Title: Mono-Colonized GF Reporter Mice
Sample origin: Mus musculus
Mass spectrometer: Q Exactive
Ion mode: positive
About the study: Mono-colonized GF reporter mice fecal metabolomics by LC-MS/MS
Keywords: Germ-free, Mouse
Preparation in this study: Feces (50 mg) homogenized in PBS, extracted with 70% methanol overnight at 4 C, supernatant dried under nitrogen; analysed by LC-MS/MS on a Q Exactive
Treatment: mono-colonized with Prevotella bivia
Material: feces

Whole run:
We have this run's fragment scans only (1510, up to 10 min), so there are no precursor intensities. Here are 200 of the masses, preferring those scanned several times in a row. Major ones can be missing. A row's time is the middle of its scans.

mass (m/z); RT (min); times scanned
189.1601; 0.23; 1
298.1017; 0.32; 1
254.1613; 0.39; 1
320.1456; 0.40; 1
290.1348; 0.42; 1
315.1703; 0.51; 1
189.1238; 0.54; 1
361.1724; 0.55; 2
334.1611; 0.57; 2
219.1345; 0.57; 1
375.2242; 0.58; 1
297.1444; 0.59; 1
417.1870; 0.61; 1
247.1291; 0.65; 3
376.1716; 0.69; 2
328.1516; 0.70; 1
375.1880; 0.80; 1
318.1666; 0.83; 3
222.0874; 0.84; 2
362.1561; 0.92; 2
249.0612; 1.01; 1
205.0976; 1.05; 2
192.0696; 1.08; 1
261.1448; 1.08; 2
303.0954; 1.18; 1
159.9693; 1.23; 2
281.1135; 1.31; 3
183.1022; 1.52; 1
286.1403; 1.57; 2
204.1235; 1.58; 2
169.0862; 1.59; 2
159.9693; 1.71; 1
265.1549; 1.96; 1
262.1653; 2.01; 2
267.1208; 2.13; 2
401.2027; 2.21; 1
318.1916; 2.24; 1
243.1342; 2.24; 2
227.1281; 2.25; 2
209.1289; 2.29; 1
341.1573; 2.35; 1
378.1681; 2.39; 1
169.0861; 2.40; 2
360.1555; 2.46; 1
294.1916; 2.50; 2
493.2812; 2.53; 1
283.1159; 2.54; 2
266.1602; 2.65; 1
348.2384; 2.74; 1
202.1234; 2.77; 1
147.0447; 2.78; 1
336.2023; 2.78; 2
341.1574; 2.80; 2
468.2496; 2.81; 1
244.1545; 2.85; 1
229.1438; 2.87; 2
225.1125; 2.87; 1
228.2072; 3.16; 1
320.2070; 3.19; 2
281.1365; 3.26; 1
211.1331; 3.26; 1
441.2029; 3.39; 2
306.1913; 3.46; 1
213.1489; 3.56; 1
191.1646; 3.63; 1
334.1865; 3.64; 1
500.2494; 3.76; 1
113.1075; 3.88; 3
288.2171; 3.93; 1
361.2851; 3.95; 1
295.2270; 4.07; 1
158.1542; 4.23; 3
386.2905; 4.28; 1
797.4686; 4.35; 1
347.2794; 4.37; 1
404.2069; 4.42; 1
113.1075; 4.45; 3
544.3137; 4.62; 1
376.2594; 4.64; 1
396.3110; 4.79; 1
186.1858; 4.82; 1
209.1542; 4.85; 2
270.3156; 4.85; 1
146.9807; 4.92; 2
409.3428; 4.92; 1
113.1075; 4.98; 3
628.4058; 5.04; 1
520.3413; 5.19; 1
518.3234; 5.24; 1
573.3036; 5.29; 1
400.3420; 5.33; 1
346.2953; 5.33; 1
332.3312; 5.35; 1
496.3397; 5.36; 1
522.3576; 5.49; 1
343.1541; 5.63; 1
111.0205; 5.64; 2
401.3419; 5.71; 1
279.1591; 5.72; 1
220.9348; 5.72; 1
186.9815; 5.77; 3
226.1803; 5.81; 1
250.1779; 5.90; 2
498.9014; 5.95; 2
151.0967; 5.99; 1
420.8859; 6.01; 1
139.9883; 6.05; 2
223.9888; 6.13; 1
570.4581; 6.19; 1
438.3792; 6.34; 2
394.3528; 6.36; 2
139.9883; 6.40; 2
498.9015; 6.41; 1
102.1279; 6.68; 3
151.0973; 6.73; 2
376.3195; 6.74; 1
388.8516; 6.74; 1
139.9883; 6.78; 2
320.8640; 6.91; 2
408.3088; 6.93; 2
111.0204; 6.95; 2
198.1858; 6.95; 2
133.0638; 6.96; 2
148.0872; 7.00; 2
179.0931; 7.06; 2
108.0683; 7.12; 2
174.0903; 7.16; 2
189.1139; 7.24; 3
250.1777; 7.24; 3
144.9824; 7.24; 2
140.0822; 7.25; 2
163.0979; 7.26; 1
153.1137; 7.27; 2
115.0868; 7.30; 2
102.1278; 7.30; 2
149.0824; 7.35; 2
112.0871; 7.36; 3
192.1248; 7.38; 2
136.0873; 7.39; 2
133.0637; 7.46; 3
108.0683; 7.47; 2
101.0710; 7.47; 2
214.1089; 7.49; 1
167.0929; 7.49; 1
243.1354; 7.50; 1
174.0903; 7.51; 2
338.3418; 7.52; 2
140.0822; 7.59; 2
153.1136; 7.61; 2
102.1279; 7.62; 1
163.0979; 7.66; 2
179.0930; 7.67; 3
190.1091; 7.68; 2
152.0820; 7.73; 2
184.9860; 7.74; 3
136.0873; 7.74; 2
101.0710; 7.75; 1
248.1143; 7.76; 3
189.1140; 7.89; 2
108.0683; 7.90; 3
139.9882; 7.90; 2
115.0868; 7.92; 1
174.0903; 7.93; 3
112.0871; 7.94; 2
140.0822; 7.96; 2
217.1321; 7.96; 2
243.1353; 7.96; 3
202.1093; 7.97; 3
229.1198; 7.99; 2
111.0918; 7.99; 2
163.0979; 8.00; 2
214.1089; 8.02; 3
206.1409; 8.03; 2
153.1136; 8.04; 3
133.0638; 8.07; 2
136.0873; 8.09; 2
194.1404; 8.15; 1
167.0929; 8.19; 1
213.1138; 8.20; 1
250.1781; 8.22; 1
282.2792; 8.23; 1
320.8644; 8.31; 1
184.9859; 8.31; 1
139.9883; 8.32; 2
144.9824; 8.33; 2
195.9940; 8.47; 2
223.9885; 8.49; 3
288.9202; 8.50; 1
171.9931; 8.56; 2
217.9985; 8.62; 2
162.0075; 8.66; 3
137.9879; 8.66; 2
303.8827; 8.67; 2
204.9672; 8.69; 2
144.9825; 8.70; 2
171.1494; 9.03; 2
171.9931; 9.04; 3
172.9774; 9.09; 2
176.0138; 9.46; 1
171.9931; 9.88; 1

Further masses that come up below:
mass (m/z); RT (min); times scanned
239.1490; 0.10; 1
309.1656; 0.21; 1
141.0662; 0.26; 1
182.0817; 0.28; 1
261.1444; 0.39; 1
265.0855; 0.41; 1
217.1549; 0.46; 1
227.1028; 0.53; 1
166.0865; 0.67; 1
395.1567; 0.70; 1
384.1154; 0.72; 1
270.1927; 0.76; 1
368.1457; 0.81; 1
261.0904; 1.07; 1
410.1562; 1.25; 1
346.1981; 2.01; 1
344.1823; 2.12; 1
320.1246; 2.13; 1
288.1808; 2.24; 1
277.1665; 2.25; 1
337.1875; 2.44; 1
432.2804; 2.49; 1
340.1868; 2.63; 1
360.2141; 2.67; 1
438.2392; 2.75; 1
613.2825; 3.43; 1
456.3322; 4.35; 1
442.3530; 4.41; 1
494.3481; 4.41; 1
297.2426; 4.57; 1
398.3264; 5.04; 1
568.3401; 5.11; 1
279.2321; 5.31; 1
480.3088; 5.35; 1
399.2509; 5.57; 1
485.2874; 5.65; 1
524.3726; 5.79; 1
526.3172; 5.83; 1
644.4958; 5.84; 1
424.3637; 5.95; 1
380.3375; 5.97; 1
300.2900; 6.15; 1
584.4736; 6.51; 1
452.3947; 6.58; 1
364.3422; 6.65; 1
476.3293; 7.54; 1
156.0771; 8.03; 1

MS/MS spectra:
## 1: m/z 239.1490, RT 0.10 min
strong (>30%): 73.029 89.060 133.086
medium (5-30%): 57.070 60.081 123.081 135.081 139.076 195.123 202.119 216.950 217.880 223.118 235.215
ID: Fragment formulas: 195.123 C8H19O5+, 133.086 C6H13O3+, 89.060 C4H9O2+, 73.029 C3H5O2+. [M+H]+ of C10H22O6, probably pentaethylene glycol, OCCOCCOCCOCCOCCO. Estimated probability 0.85.
Ranked candidates for C10H22O6 [M+H]+: pentaethylene glycol, OCCOCCOCCOCCOCCO: 85%; not listed: 15%

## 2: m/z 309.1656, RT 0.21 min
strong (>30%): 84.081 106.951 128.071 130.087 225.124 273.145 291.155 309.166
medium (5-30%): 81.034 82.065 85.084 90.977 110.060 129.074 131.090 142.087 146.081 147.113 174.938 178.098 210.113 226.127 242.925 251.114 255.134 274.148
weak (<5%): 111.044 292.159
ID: Assigned product ions: 225.124 C11H17N2O3+, 84.081 C5H10N+. fructosyl-lysine, C12H24N2O7, [M+H]+, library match (level 2). SMILES NC(CCCCNCC(=O)C(O)C(O)C(O)CO)C(=O)O A positional isomer or stereoisomer could give the same spectrum.

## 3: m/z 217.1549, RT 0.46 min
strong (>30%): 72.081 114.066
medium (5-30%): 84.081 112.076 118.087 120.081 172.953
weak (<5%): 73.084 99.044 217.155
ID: Fragment formulas: 120.081 C8H10N+, 118.087 C5H12NO2+, 112.076 C6H10NO+, 99.044 C5H7O2+, 84.081 C5H10N+, 72.081 C4H10N+. [M+H]+ of C10H20N2O3; a weak lead is Valylvaline, CC(C)C(N)C(=O)NC(C(=O)O)C(C)C or something close to it. Estimated probability 0.50.

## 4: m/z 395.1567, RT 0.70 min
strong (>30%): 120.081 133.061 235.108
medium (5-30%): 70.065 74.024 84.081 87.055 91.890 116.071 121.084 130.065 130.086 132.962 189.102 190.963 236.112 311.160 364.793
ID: Assigned ions: 235.108 C12H15N2O3+, 133.061 C4H9N2O3+, 120.081 C8H10N+, 70.065 C4H8N+. [M+H]+ of C17H22N4O7; a weak lead is Asp-Phe-Asn, NC(=O)CC(NC(=O)C(Cc1ccccc1)NC(=O)C(N)CC(=O)O)C(=O)O or something close to it. Estimated probability 0.51.

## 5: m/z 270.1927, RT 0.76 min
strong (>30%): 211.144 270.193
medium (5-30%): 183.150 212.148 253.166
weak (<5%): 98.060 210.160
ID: Assigned ions: 253.166 C12H21N4O2+, 211.144 C11H19N2O2+, 210.160 C11H20N3O+, 183.150 C10H19N2O+, 98.060 C5H8NO+. [M+H]+ of C12H23N5O2; a weak lead is cyclo(L-Leu-Arg), CC(C)CC1NC(=O)C(CCCNC(=N)N)NC1=O or something close to it. Estimated probability 0.51.
Ranked candidates for C12H23N5O2 [M+H]+: cyclo(L-Leu-Arg), CC(C)CC1NC(=O)C(CCCNC(=N)N)NC1=O: 36%; CCC(C)C1NC(=O)C(CCCNC(=N)N)NC1=O (in silico): 8%; not listed: 56%

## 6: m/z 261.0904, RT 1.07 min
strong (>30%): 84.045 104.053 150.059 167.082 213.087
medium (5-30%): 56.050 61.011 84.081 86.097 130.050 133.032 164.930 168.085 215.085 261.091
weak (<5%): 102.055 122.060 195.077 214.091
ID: Peaks explained: 167.082 C8H11N2O2+, 150.059 C5H12NO2S+, 84.045 C4H6NO+. C10H16N2O4S, seen as [M+H]+. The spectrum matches PyroGlu-Met, CSCCC(NC(=O)C1CCC(=O)N1)C(=O)O (MSI level 2).

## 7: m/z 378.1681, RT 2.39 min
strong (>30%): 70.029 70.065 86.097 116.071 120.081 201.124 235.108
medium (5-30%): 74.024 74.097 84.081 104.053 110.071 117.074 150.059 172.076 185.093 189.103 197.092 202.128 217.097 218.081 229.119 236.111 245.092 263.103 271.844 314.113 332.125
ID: Assigned ions: 201.124 C9H17N2O3+, 116.071 C5H10NO2+, 70.065 C4H8N+, 70.029 C3H4NO+. [M+H]+ of C18H23N3O6; a weak lead is Asp-Phe-Pro, NC(CC(=O)O)C(=O)NC(Cc1ccccc1)C(=O)N1CCCC1C(=O)O or something close to it. Estimated probability 0.66.

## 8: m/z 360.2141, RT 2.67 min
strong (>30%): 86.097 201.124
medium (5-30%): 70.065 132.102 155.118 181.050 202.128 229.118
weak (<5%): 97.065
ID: Assigned ions: 229.118 C10H17N2O4+, 201.124 C9H17N2O3+, 86.097 C5H12N+. [M+H]+ of C16H29N3O6; a weak lead is Asp-Ile-Ile, CCC(C)C(NC(=O)C(NC(=O)C(N)CC(=O)O)C(C)CC)C(=O)O or something close to it. Estimated probability 0.51.

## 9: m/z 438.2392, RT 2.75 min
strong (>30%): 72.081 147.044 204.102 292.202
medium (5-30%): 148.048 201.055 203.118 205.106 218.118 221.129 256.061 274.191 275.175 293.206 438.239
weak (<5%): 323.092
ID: Losses: C9H6O2 (a coumaroyl unit) to 292.202. Characteristic ions: 147.044 coumaroyl acylium. Level 3: C25H31N3O4 | [M+H]+ | Dicoumaroyl Spermidine or isomer | O=C(C=Cc1ccc(O)cc1)NCCCCNCCCNC(=O)C=Cc1ccc(O)cc1

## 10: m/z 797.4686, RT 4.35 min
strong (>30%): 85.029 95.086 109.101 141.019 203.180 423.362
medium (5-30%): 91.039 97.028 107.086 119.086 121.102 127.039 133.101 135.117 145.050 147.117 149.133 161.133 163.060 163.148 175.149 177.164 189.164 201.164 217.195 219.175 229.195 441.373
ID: Assigned ions: 203.180 C15H23+, 141.019 C6H5O4+, 109.101 C8H13+. [M+H]+ of C42H68O14; a weak lead is Soyasaponin III, CC1(C)CC(O)C2(C)CCC3(C)C(=CCC4C5(C)CCC(OC6OC(C(=O)O)C(O)C(O)C6OC6OC(CO)C(O)C(O)C6O)C(C)(CO)C5CCC43C)C2C1 or something close to it. Estimated probability 0.52.
Ranked candidates for C42H68O14 [M+H]+: Soyasaponin III, CC1(C)CC(O)C2(C)CCC3(C)C(=CCC4C5(C)CCC(OC6OC(C(=O)O)C(O)C(O)C6OC6OC(CO)C(O)C(O)C6O)C(C)(CO)C5CCC43C)C2C1: 29%; not listed: 71%

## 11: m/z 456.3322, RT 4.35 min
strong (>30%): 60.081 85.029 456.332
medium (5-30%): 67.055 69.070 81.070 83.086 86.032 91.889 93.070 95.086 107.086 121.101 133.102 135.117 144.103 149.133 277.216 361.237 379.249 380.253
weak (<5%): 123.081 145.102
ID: Fragment formulas: 277.216 C18H29O2+, 121.101 C9H13+, 85.029 C4H5O2+, 60.081 C3H10N+. Level 3: CAR 18:2;O2 | C25H45NO6 | [M+H]+. The places of the oxygens and of any double bond are not determined.

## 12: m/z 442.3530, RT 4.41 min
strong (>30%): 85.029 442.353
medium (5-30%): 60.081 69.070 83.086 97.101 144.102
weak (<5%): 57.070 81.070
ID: Assigned ions: 144.102 C7H14NO2+, 97.101 C7H13+, 85.029 C4H5O2+, 83.086 C6H11+, 69.070 C5H9+, 60.081 C3H10N+. Lipid: CAR 18:1;O (C25H47NO5, [M+H]+). Only the carbons, unsaturation and extra oxygens of the chain are known.

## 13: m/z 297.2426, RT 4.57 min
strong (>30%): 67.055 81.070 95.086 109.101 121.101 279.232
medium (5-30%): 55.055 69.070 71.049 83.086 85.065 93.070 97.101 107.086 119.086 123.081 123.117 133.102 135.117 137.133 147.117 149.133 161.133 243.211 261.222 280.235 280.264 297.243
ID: Fragment formulas: 279.232 C18H31O2+, 95.086 C7H11+, 81.070 C6H9+, 67.055 C5H7+. Tentatively the lipid FA 18:1;O2 (C18H34O4, [M+H-H2O]+). Estimated probability 0.55.

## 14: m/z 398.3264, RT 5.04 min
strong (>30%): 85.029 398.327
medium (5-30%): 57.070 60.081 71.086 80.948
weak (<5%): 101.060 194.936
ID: Fragment formulas: 85.029 C4H5O2+, 60.081 C3H10N+. [M+H]+ of CAR 16:1, C23H43NO4 (rule-based lipid annotation). The chain is known only by its carbons and double bonds.

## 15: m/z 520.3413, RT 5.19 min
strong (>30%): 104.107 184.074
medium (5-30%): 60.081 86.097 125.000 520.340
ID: Fragments: 184.074 C5H15NO4P+, 104.107 C5H14NO+. [M+H]+ of LPC 18:2, C26H50NO7P (rule-based lipid annotation). The chain is known only by its carbons and double bonds.

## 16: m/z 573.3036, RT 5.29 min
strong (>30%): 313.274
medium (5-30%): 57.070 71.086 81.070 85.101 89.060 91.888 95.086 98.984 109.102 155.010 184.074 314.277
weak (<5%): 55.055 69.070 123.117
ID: Fragments: 313.274 C19H37O3+, 155.010 C3H8O5P+. Likely the lipid LPI 16:0 (C25H49O12P, [M+H]+). Estimated probability 0.77.

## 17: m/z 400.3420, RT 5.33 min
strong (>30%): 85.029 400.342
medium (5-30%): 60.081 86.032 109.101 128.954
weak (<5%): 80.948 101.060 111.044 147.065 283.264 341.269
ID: Fragments: 109.101 C8H13+, 85.029 C4H5O2+, 60.081 C3H10N+. acylcarnitine; CAR 16:0; C23H45NO4; [M+H]+.

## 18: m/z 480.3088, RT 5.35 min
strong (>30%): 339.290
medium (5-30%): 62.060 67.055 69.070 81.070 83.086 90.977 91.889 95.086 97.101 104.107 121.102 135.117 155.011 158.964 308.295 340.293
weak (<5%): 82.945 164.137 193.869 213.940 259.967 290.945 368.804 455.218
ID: Assigned ions: 339.290 C21H39O3+, 155.011 C3H8O5P+, 69.070 C5H9+, 62.060 C2H8NO+. Fragments are those of a lysophosphatidylethanolamine. Mass fits LPE 18:1, C23H46NO7P, as [M+H]+. Double-bond position and branching are not determined.

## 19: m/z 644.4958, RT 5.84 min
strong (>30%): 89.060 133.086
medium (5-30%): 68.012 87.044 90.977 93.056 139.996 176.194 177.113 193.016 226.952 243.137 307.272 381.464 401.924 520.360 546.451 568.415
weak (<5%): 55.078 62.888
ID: [M+NH4]+ of C32H66O11; a weak lead is CCCCCCCCCCCCOCCOCCOCCOCCOCCOCCOCCOCCOCCOCCO or something close to it. Estimated probability 0.60.

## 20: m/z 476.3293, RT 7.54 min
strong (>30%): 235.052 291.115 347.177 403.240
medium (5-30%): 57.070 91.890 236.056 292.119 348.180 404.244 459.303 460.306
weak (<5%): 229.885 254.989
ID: Fragments: 403.240 C24H36O3P+, 347.177 C20H28O3P+, 291.115 C16H20O3P+. [M+NH4]+ of C28H43O3P; best candidate, uncertain: bis(2,4-ditert-butylphenyl) hydrogen phosphite, CC(C)(C)c1ccc(OP(O)Oc2ccc(C(C)(C)C)cc2C(C)(C)C)c(C(C)(C)C)c1. Estimated probability 0.59.
Ranked candidates for C28H43O3P [M+NH4]+: bis(2,4-ditert-butylphenyl) hydrogen phosphite, CC(C)(C)c1ccc(OP(O)Oc2ccc(C(C)(C)C)cc2C(C)(C)C)c(C(C)(C)C)c1: 59%; not listed: 41%

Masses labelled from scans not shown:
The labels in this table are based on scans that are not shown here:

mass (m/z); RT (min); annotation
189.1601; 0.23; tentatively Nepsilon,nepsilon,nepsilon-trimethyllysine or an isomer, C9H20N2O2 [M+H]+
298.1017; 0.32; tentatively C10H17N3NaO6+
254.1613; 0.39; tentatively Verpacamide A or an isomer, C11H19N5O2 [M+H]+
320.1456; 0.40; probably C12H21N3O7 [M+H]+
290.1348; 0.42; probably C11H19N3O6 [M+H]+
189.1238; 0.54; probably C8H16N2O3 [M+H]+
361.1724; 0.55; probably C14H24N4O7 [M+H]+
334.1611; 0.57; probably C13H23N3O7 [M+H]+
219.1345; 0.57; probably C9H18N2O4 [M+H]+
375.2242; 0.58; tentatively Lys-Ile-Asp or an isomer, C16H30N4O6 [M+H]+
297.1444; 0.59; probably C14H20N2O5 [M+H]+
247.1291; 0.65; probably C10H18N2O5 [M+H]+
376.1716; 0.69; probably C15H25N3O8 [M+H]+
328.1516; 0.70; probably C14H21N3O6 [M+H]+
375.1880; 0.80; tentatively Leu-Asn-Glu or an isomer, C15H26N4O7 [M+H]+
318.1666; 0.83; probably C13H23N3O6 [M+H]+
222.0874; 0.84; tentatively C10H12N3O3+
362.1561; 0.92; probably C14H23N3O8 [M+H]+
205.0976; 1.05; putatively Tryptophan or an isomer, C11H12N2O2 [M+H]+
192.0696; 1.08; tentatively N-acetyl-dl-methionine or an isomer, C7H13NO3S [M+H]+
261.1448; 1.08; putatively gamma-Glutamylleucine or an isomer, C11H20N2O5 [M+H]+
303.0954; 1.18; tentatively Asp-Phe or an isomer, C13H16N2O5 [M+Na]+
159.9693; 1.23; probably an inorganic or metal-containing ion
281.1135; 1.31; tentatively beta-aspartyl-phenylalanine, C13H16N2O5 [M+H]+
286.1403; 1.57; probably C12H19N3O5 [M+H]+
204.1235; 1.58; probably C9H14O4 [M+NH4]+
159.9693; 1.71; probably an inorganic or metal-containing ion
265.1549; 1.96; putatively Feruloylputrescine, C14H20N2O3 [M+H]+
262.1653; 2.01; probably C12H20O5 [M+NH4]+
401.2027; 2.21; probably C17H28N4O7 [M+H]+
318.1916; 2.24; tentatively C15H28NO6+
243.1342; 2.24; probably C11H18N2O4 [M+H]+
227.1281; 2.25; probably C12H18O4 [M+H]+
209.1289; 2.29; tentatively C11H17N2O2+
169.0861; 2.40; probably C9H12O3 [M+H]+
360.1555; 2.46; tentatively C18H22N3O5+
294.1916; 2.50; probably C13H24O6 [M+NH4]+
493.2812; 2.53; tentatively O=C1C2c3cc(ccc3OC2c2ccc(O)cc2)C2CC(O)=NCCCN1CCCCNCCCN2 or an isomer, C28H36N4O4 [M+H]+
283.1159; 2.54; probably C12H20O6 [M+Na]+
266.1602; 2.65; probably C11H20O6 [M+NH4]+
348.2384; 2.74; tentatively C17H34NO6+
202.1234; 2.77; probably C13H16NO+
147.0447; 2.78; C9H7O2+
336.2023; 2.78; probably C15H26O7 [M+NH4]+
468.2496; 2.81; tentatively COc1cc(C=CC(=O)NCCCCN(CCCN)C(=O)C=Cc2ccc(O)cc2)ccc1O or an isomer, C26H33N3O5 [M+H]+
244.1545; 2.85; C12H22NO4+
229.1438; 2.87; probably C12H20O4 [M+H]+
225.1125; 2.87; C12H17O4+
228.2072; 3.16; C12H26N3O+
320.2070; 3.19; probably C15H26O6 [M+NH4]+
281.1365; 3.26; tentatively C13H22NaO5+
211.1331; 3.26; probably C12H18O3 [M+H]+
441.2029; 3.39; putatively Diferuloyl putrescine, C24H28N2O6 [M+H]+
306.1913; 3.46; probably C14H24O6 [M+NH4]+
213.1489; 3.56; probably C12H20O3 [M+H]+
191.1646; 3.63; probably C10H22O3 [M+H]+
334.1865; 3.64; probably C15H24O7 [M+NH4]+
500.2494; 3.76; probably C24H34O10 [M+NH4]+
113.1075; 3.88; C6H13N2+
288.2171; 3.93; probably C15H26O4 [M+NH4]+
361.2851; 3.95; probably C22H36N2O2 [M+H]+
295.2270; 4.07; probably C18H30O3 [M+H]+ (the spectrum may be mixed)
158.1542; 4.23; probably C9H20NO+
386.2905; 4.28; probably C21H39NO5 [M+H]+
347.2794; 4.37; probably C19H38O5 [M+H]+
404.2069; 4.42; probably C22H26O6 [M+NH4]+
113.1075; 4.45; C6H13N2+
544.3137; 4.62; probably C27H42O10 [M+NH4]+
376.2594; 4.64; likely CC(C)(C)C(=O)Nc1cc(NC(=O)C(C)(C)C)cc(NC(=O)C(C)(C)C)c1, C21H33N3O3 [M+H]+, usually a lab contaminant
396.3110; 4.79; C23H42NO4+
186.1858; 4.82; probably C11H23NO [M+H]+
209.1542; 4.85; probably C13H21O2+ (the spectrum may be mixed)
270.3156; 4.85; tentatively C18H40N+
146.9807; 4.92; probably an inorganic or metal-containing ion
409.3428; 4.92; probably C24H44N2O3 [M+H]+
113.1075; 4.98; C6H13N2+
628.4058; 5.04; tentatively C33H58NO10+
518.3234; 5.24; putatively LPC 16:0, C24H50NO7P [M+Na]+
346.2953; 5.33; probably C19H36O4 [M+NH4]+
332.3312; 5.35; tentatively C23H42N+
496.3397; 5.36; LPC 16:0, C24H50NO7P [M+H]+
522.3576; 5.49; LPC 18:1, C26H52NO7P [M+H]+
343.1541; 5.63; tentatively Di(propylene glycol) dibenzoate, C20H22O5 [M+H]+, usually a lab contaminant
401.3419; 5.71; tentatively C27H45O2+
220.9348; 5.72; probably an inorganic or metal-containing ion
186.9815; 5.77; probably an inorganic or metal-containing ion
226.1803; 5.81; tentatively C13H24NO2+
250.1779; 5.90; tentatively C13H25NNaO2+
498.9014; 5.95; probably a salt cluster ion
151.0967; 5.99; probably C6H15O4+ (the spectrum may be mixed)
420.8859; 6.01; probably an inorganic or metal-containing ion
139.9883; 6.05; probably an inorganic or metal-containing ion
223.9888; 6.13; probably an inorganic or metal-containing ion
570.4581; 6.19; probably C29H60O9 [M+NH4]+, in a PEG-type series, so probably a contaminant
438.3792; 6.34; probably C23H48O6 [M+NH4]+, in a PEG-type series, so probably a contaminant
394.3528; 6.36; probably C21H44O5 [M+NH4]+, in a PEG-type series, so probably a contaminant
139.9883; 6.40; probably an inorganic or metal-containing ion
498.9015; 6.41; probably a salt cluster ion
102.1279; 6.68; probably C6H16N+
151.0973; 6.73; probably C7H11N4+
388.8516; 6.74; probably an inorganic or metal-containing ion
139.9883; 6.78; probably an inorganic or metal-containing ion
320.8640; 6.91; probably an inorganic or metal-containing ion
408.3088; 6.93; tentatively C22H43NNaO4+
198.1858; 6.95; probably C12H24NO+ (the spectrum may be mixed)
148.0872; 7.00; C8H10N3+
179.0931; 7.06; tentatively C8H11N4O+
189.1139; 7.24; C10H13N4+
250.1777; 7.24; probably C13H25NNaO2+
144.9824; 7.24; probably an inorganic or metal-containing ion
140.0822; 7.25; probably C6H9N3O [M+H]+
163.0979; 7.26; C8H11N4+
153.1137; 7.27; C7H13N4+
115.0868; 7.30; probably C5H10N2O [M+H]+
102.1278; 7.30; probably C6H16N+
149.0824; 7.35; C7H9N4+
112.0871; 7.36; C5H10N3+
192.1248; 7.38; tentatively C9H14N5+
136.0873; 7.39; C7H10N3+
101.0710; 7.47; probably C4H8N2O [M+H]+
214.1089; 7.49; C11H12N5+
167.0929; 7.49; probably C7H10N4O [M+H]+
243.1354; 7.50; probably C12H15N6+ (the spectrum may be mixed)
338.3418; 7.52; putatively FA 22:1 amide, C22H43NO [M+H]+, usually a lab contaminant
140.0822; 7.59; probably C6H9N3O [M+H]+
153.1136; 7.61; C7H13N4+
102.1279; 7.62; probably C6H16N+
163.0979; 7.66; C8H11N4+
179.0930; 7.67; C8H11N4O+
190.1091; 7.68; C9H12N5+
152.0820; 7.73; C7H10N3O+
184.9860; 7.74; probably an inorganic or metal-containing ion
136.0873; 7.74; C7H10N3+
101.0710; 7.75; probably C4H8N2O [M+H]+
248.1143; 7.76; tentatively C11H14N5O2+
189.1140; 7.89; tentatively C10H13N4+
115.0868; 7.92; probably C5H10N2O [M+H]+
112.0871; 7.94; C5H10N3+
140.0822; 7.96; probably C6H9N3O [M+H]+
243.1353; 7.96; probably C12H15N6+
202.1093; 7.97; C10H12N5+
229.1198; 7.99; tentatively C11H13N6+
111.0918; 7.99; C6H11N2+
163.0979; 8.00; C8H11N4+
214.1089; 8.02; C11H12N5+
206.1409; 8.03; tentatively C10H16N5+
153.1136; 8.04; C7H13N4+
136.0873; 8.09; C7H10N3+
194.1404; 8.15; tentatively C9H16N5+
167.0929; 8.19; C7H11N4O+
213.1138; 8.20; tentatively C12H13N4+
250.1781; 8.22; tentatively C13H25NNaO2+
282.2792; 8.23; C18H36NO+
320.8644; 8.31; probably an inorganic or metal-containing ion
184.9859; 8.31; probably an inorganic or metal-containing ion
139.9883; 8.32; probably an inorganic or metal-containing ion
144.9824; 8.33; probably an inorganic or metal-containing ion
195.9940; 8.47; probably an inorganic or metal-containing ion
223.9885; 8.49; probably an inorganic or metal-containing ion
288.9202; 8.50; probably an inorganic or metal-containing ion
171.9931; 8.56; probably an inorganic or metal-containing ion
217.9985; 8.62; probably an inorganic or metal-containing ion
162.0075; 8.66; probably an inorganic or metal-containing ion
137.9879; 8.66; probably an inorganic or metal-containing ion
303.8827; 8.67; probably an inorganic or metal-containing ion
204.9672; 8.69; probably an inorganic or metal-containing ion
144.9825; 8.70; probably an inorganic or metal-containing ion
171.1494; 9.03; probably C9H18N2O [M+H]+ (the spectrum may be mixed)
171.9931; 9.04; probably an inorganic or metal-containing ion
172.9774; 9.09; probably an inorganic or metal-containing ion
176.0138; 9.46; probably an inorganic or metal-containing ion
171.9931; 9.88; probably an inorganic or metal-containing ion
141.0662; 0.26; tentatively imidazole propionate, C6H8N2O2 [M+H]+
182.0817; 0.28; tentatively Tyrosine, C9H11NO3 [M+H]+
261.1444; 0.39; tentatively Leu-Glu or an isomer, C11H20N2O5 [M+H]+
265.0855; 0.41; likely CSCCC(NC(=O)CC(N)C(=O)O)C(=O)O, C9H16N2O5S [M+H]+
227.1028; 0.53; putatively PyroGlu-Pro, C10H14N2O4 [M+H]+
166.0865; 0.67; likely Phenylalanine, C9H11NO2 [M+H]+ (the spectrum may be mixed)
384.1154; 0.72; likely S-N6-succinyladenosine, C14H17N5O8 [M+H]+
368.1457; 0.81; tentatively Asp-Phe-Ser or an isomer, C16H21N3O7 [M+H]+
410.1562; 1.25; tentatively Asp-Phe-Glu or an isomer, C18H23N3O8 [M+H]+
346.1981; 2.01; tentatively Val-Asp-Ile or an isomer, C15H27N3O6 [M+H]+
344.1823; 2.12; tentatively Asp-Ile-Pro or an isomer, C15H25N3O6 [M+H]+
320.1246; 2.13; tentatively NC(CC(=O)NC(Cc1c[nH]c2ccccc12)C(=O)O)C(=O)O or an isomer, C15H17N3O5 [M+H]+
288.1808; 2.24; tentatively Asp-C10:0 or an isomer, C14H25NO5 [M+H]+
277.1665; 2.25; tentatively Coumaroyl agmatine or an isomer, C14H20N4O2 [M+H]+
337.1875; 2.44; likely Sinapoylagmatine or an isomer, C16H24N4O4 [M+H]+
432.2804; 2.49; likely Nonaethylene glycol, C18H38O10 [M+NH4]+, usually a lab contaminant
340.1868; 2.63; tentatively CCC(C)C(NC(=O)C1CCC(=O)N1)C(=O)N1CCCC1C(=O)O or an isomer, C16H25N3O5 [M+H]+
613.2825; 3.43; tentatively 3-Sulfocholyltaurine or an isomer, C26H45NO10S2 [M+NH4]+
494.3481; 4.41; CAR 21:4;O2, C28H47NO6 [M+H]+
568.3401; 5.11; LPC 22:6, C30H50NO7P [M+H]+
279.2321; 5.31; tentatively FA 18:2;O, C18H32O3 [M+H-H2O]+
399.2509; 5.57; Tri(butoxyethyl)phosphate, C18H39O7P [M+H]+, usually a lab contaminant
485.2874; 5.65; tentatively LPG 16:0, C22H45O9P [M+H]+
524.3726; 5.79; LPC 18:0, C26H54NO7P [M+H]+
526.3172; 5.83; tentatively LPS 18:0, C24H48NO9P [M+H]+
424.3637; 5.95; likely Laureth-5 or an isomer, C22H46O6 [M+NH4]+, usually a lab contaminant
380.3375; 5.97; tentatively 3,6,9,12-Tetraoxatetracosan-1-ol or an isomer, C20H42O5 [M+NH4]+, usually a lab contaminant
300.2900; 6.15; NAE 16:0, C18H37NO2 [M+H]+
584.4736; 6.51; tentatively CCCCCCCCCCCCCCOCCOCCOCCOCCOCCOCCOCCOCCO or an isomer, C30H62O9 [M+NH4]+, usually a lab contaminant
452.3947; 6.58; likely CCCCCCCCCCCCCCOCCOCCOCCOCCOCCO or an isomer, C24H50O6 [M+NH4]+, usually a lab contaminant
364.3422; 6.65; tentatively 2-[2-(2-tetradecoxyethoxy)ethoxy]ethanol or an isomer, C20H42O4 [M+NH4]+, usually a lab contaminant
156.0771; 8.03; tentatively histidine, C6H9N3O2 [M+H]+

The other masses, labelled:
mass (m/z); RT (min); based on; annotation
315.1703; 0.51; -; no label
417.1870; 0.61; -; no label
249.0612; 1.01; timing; probably [M+2Na-H]+ of the molecule that gives 205.0976 (putatively Tryptophan or an isomer)
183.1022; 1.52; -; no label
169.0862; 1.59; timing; probably [M+H-H2O]+ of the molecule that gives 204.1235 (C9H14O4)
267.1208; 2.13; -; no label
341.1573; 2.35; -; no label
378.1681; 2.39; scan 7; tentatively Asp-Phe-Pro or an isomer, C18H23N3O6 [M+H]+
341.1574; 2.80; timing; probably [M+Na]+ of the molecule that gives 336.2023 (C15H26O7)
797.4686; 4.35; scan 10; tentatively Soyasaponin III or an isomer, C42H68O14 [M+H]+
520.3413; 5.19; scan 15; LPC 18:2, C26H50NO7P [M+H]+
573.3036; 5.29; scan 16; likely LPI 16:0, C25H49O12P [M+H]+
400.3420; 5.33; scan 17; CAR 16:0, C23H45NO4 [M+H]+
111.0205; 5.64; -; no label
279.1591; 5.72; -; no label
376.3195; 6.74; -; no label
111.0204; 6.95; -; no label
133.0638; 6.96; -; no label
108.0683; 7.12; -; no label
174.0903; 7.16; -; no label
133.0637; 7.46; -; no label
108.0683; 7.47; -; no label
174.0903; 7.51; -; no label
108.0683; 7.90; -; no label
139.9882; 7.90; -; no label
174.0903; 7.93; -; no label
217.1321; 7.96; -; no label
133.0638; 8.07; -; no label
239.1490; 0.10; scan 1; likely pentaethylene glycol, C10H22O6 [M+H]+, usually a lab contaminant
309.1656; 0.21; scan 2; putatively fructosyl-lysine, C12H24N2O7 [M+H]+
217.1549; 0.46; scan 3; tentatively Valylvaline or an isomer, C10H20N2O3 [M+H]+
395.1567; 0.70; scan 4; tentatively Asp-Phe-Asn or an isomer, C17H22N4O7 [M+H]+
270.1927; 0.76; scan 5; tentatively cyclo(L-Leu-Arg) or an isomer, C12H23N5O2 [M+H]+
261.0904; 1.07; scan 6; putatively PyroGlu-Met, C10H16N2O4S [M+H]+
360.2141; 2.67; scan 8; tentatively Asp-Ile-Ile or an isomer, C16H29N3O6 [M+H]+
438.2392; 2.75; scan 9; tentatively Dicoumaroyl Spermidine or an isomer, C25H31N3O4 [M+H]+
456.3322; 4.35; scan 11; CAR 18:2;O2, C25H45NO6 [M+H]+
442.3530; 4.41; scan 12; CAR 18:1;O, C25H47NO5 [M+H]+
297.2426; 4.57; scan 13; tentatively FA 18:1;O2, C18H34O4 [M+H-H2O]+
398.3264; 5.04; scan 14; CAR 16:1, C23H43NO4 [M+H]+
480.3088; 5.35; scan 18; LPE 18:1, C23H46NO7P [M+H]+
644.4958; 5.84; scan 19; tentatively CCCCCCCCCCCCOCCOCCOCCOCCOCCOCCOCCOCCOCCOCCO or an isomer, C32H66O11 [M+NH4]+, usually a lab contaminant
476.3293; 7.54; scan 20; tentatively bis(2,4-ditert-butylphenyl) hydrogen phosphite, C28H43O3P [M+NH4]+, usually a lab contaminant

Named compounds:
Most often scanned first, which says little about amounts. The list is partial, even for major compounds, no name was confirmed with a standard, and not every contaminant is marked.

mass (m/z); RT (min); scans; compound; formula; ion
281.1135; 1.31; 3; tentatively beta-aspartyl-phenylalanine; C13H16N2O5; [M+H]+
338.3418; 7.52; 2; putatively FA 22:1 amide, usually a lab contaminant; C22H43NO; [M+H]+
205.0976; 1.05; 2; putatively Tryptophan or an isomer; C11H12N2O2; [M+H]+
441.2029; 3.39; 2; putatively Diferuloyl putrescine; C24H28N2O6; [M+H]+
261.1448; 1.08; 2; putatively gamma-Glutamylleucine or an isomer; C11H20N2O5; [M+H]+
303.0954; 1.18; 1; tentatively Asp-Phe or an isomer; C13H16N2O5; [M+Na]+
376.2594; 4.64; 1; likely CC(C)(C)C(=O)Nc1cc(NC(=O)C(C)(C)C)cc(NC(=O)C(C)(C)C)c1, usually a lab contaminant; C21H33N3O3; [M+H]+
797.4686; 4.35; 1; tentatively Soyasaponin III or an isomer; C42H68O14; [M+H]+
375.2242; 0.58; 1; tentatively Lys-Ile-Asp or an isomer; C16H30N4O6; [M+H]+
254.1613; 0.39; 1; tentatively Verpacamide A or an isomer; C11H19N5O2; [M+H]+
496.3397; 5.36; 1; LPC 16:0; C24H50NO7P; [M+H]+
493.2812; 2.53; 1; tentatively O=C1C2c3cc(ccc3OC2c2ccc(O)cc2)C2CC(O)=NCCCN1CCCCNCCCN2 or an isomer; C28H36N4O4; [M+H]+
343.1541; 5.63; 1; tentatively Di(propylene glycol) dibenzoate, usually a lab contaminant; C20H22O5; [M+H]+
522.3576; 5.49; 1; LPC 18:1; C26H52NO7P; [M+H]+
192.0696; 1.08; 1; tentatively N-acetyl-dl-methionine or an isomer; C7H13NO3S; [M+H]+
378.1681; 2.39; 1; tentatively Asp-Phe-Pro or an isomer; C18H23N3O6; [M+H]+
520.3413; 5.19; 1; LPC 18:2; C26H50NO7P; [M+H]+
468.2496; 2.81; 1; tentatively COc1cc(C=CC(=O)NCCCCN(CCCN)C(=O)C=Cc2ccc(O)cc2)ccc1O or an isomer; C26H33N3O5; [M+H]+
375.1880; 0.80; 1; tentatively Leu-Asn-Glu or an isomer; C15H26N4O7; [M+H]+
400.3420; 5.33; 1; CAR 16:0; C23H45NO4; [M+H]+
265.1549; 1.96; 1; putatively Feruloylputrescine; C14H20N2O3; [M+H]+
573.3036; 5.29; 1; likely LPI 16:0; C25H49O12P; [M+H]+
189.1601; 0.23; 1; tentatively Nepsilon,nepsilon,nepsilon-trimethyllysine or an isomer; C9H20N2O2; [M+H]+
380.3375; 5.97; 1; tentatively 3,6,9,12-Tetraoxatetracosan-1-ol or an isomer, usually a lab contaminant; C20H42O5; [M+NH4]+
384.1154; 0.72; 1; likely S-N6-succinyladenosine; C14H17N5O8; [M+H]+
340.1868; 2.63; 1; tentatively CCC(C)C(NC(=O)C1CCC(=O)N1)C(=O)N1CCCC1C(=O)O or an isomer; C16H25N3O5; [M+H]+
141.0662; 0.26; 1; tentatively imidazole propionate; C6H8N2O2; [M+H]+
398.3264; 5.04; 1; CAR 16:1; C23H43NO4; [M+H]+
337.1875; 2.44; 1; likely Sinapoylagmatine or an isomer; C16H24N4O4; [M+H]+
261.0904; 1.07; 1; putatively PyroGlu-Met; C10H16N2O4S; [M+H]+
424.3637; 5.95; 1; likely Laureth-5 or an isomer, usually a lab contaminant; C22H46O6; [M+NH4]+
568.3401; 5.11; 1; LPC 22:6; C30H50NO7P; [M+H]+
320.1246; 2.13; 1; tentatively NC(CC(=O)NC(Cc1c[nH]c2ccccc12)C(=O)O)C(=O)O or an isomer; C15H17N3O5; [M+H]+
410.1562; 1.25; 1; tentatively Asp-Phe-Glu or an isomer; C18H23N3O8; [M+H]+
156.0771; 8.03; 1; tentatively histidine; C6H9N3O2; [M+H]+
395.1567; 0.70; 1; tentatively Asp-Phe-Asn or an isomer; C17H22N4O7; [M+H]+
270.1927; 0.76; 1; tentatively cyclo(L-Leu-Arg) or an isomer; C12H23N5O2; [M+H]+
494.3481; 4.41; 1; CAR 21:4;O2; C28H47NO6; [M+H]+
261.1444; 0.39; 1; tentatively Leu-Glu or an isomer; C11H20N2O5; [M+H]+
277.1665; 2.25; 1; tentatively Coumaroyl agmatine or an isomer; C14H20N4O2; [M+H]+
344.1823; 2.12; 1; tentatively Asp-Ile-Pro or an isomer; C15H25N3O6; [M+H]+
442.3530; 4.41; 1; CAR 18:1;O; C25H47NO5; [M+H]+
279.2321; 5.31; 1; tentatively FA 18:2;O; C18H32O3; [M+H-H2O]+
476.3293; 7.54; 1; tentatively bis(2,4-ditert-butylphenyl) hydrogen phosphite, usually a lab contaminant; C28H43O3P; [M+NH4]+
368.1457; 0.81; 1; tentatively Asp-Phe-Ser or an isomer; C16H21N3O7; [M+H]+
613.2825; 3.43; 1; tentatively 3-Sulfocholyltaurine or an isomer; C26H45NO10S2; [M+NH4]+
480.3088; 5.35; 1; LPE 18:1; C23H46NO7P; [M+H]+
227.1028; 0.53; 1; putatively PyroGlu-Pro; C10H14N2O4; [M+H]+
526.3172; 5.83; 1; tentatively LPS 18:0; C24H48NO9P; [M+H]+
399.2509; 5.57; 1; Tri(butoxyethyl)phosphate, usually a lab contaminant; C18H39O7P; [M+H]+
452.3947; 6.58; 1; likely CCCCCCCCCCCCCCOCCOCCOCCOCCOCCO or an isomer, usually a lab contaminant; C24H50O6; [M+NH4]+
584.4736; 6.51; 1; tentatively CCCCCCCCCCCCCCOCCOCCOCCOCCOCCOCCOCCOCCO or an isomer, usually a lab contaminant; C30H62O9; [M+NH4]+
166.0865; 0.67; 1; likely Phenylalanine (the spectrum may be mixed); C9H11NO2; [M+H]+
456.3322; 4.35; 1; CAR 18:2;O2; C25H45NO6; [M+H]+
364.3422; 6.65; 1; tentatively 2-[2-(2-tetradecoxyethoxy)ethoxy]ethanol or an isomer, usually a lab contaminant; C20H42O4; [M+NH4]+
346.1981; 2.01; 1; tentatively Val-Asp-Ile or an isomer; C15H27N3O6; [M+H]+
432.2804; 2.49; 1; likely Nonaethylene glycol, usually a lab contaminant; C18H38O10; [M+NH4]+
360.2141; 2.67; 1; tentatively Asp-Ile-Ile or an isomer; C16H29N3O6; [M+H]+
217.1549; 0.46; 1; tentatively Valylvaline or an isomer; C10H20N2O3; [M+H]+
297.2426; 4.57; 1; tentatively FA 18:1;O2; C18H34O4; [M+H-H2O]+
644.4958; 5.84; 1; tentatively CCCCCCCCCCCCOCCOCCOCCOCCOCCOCCOCCOCCOCCOCCO or an isomer, usually a lab contaminant; C32H66O11; [M+NH4]+
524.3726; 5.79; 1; LPC 18:0; C26H54NO7P; [M+H]+
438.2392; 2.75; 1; tentatively Dicoumaroyl Spermidine or an isomer; C25H31N3O4; [M+H]+
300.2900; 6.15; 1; NAE 16:0; C18H37NO2; [M+H]+
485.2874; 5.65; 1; tentatively LPG 16:0; C22H45O9P; [M+H]+
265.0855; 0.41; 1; likely CSCCC(NC(=O)CC(N)C(=O)O)C(=O)O; C9H16N2O5S; [M+H]+
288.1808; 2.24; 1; tentatively Asp-C10:0 or an isomer; C14H25NO5; [M+H]+
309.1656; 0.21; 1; putatively fructosyl-lysine; C12H24N2O7; [M+H]+
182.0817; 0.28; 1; tentatively Tyrosine; C9H11NO3; [M+H]+
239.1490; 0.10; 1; likely pentaethylene glycol, usually a lab contaminant; C10H22O6; [M+H]+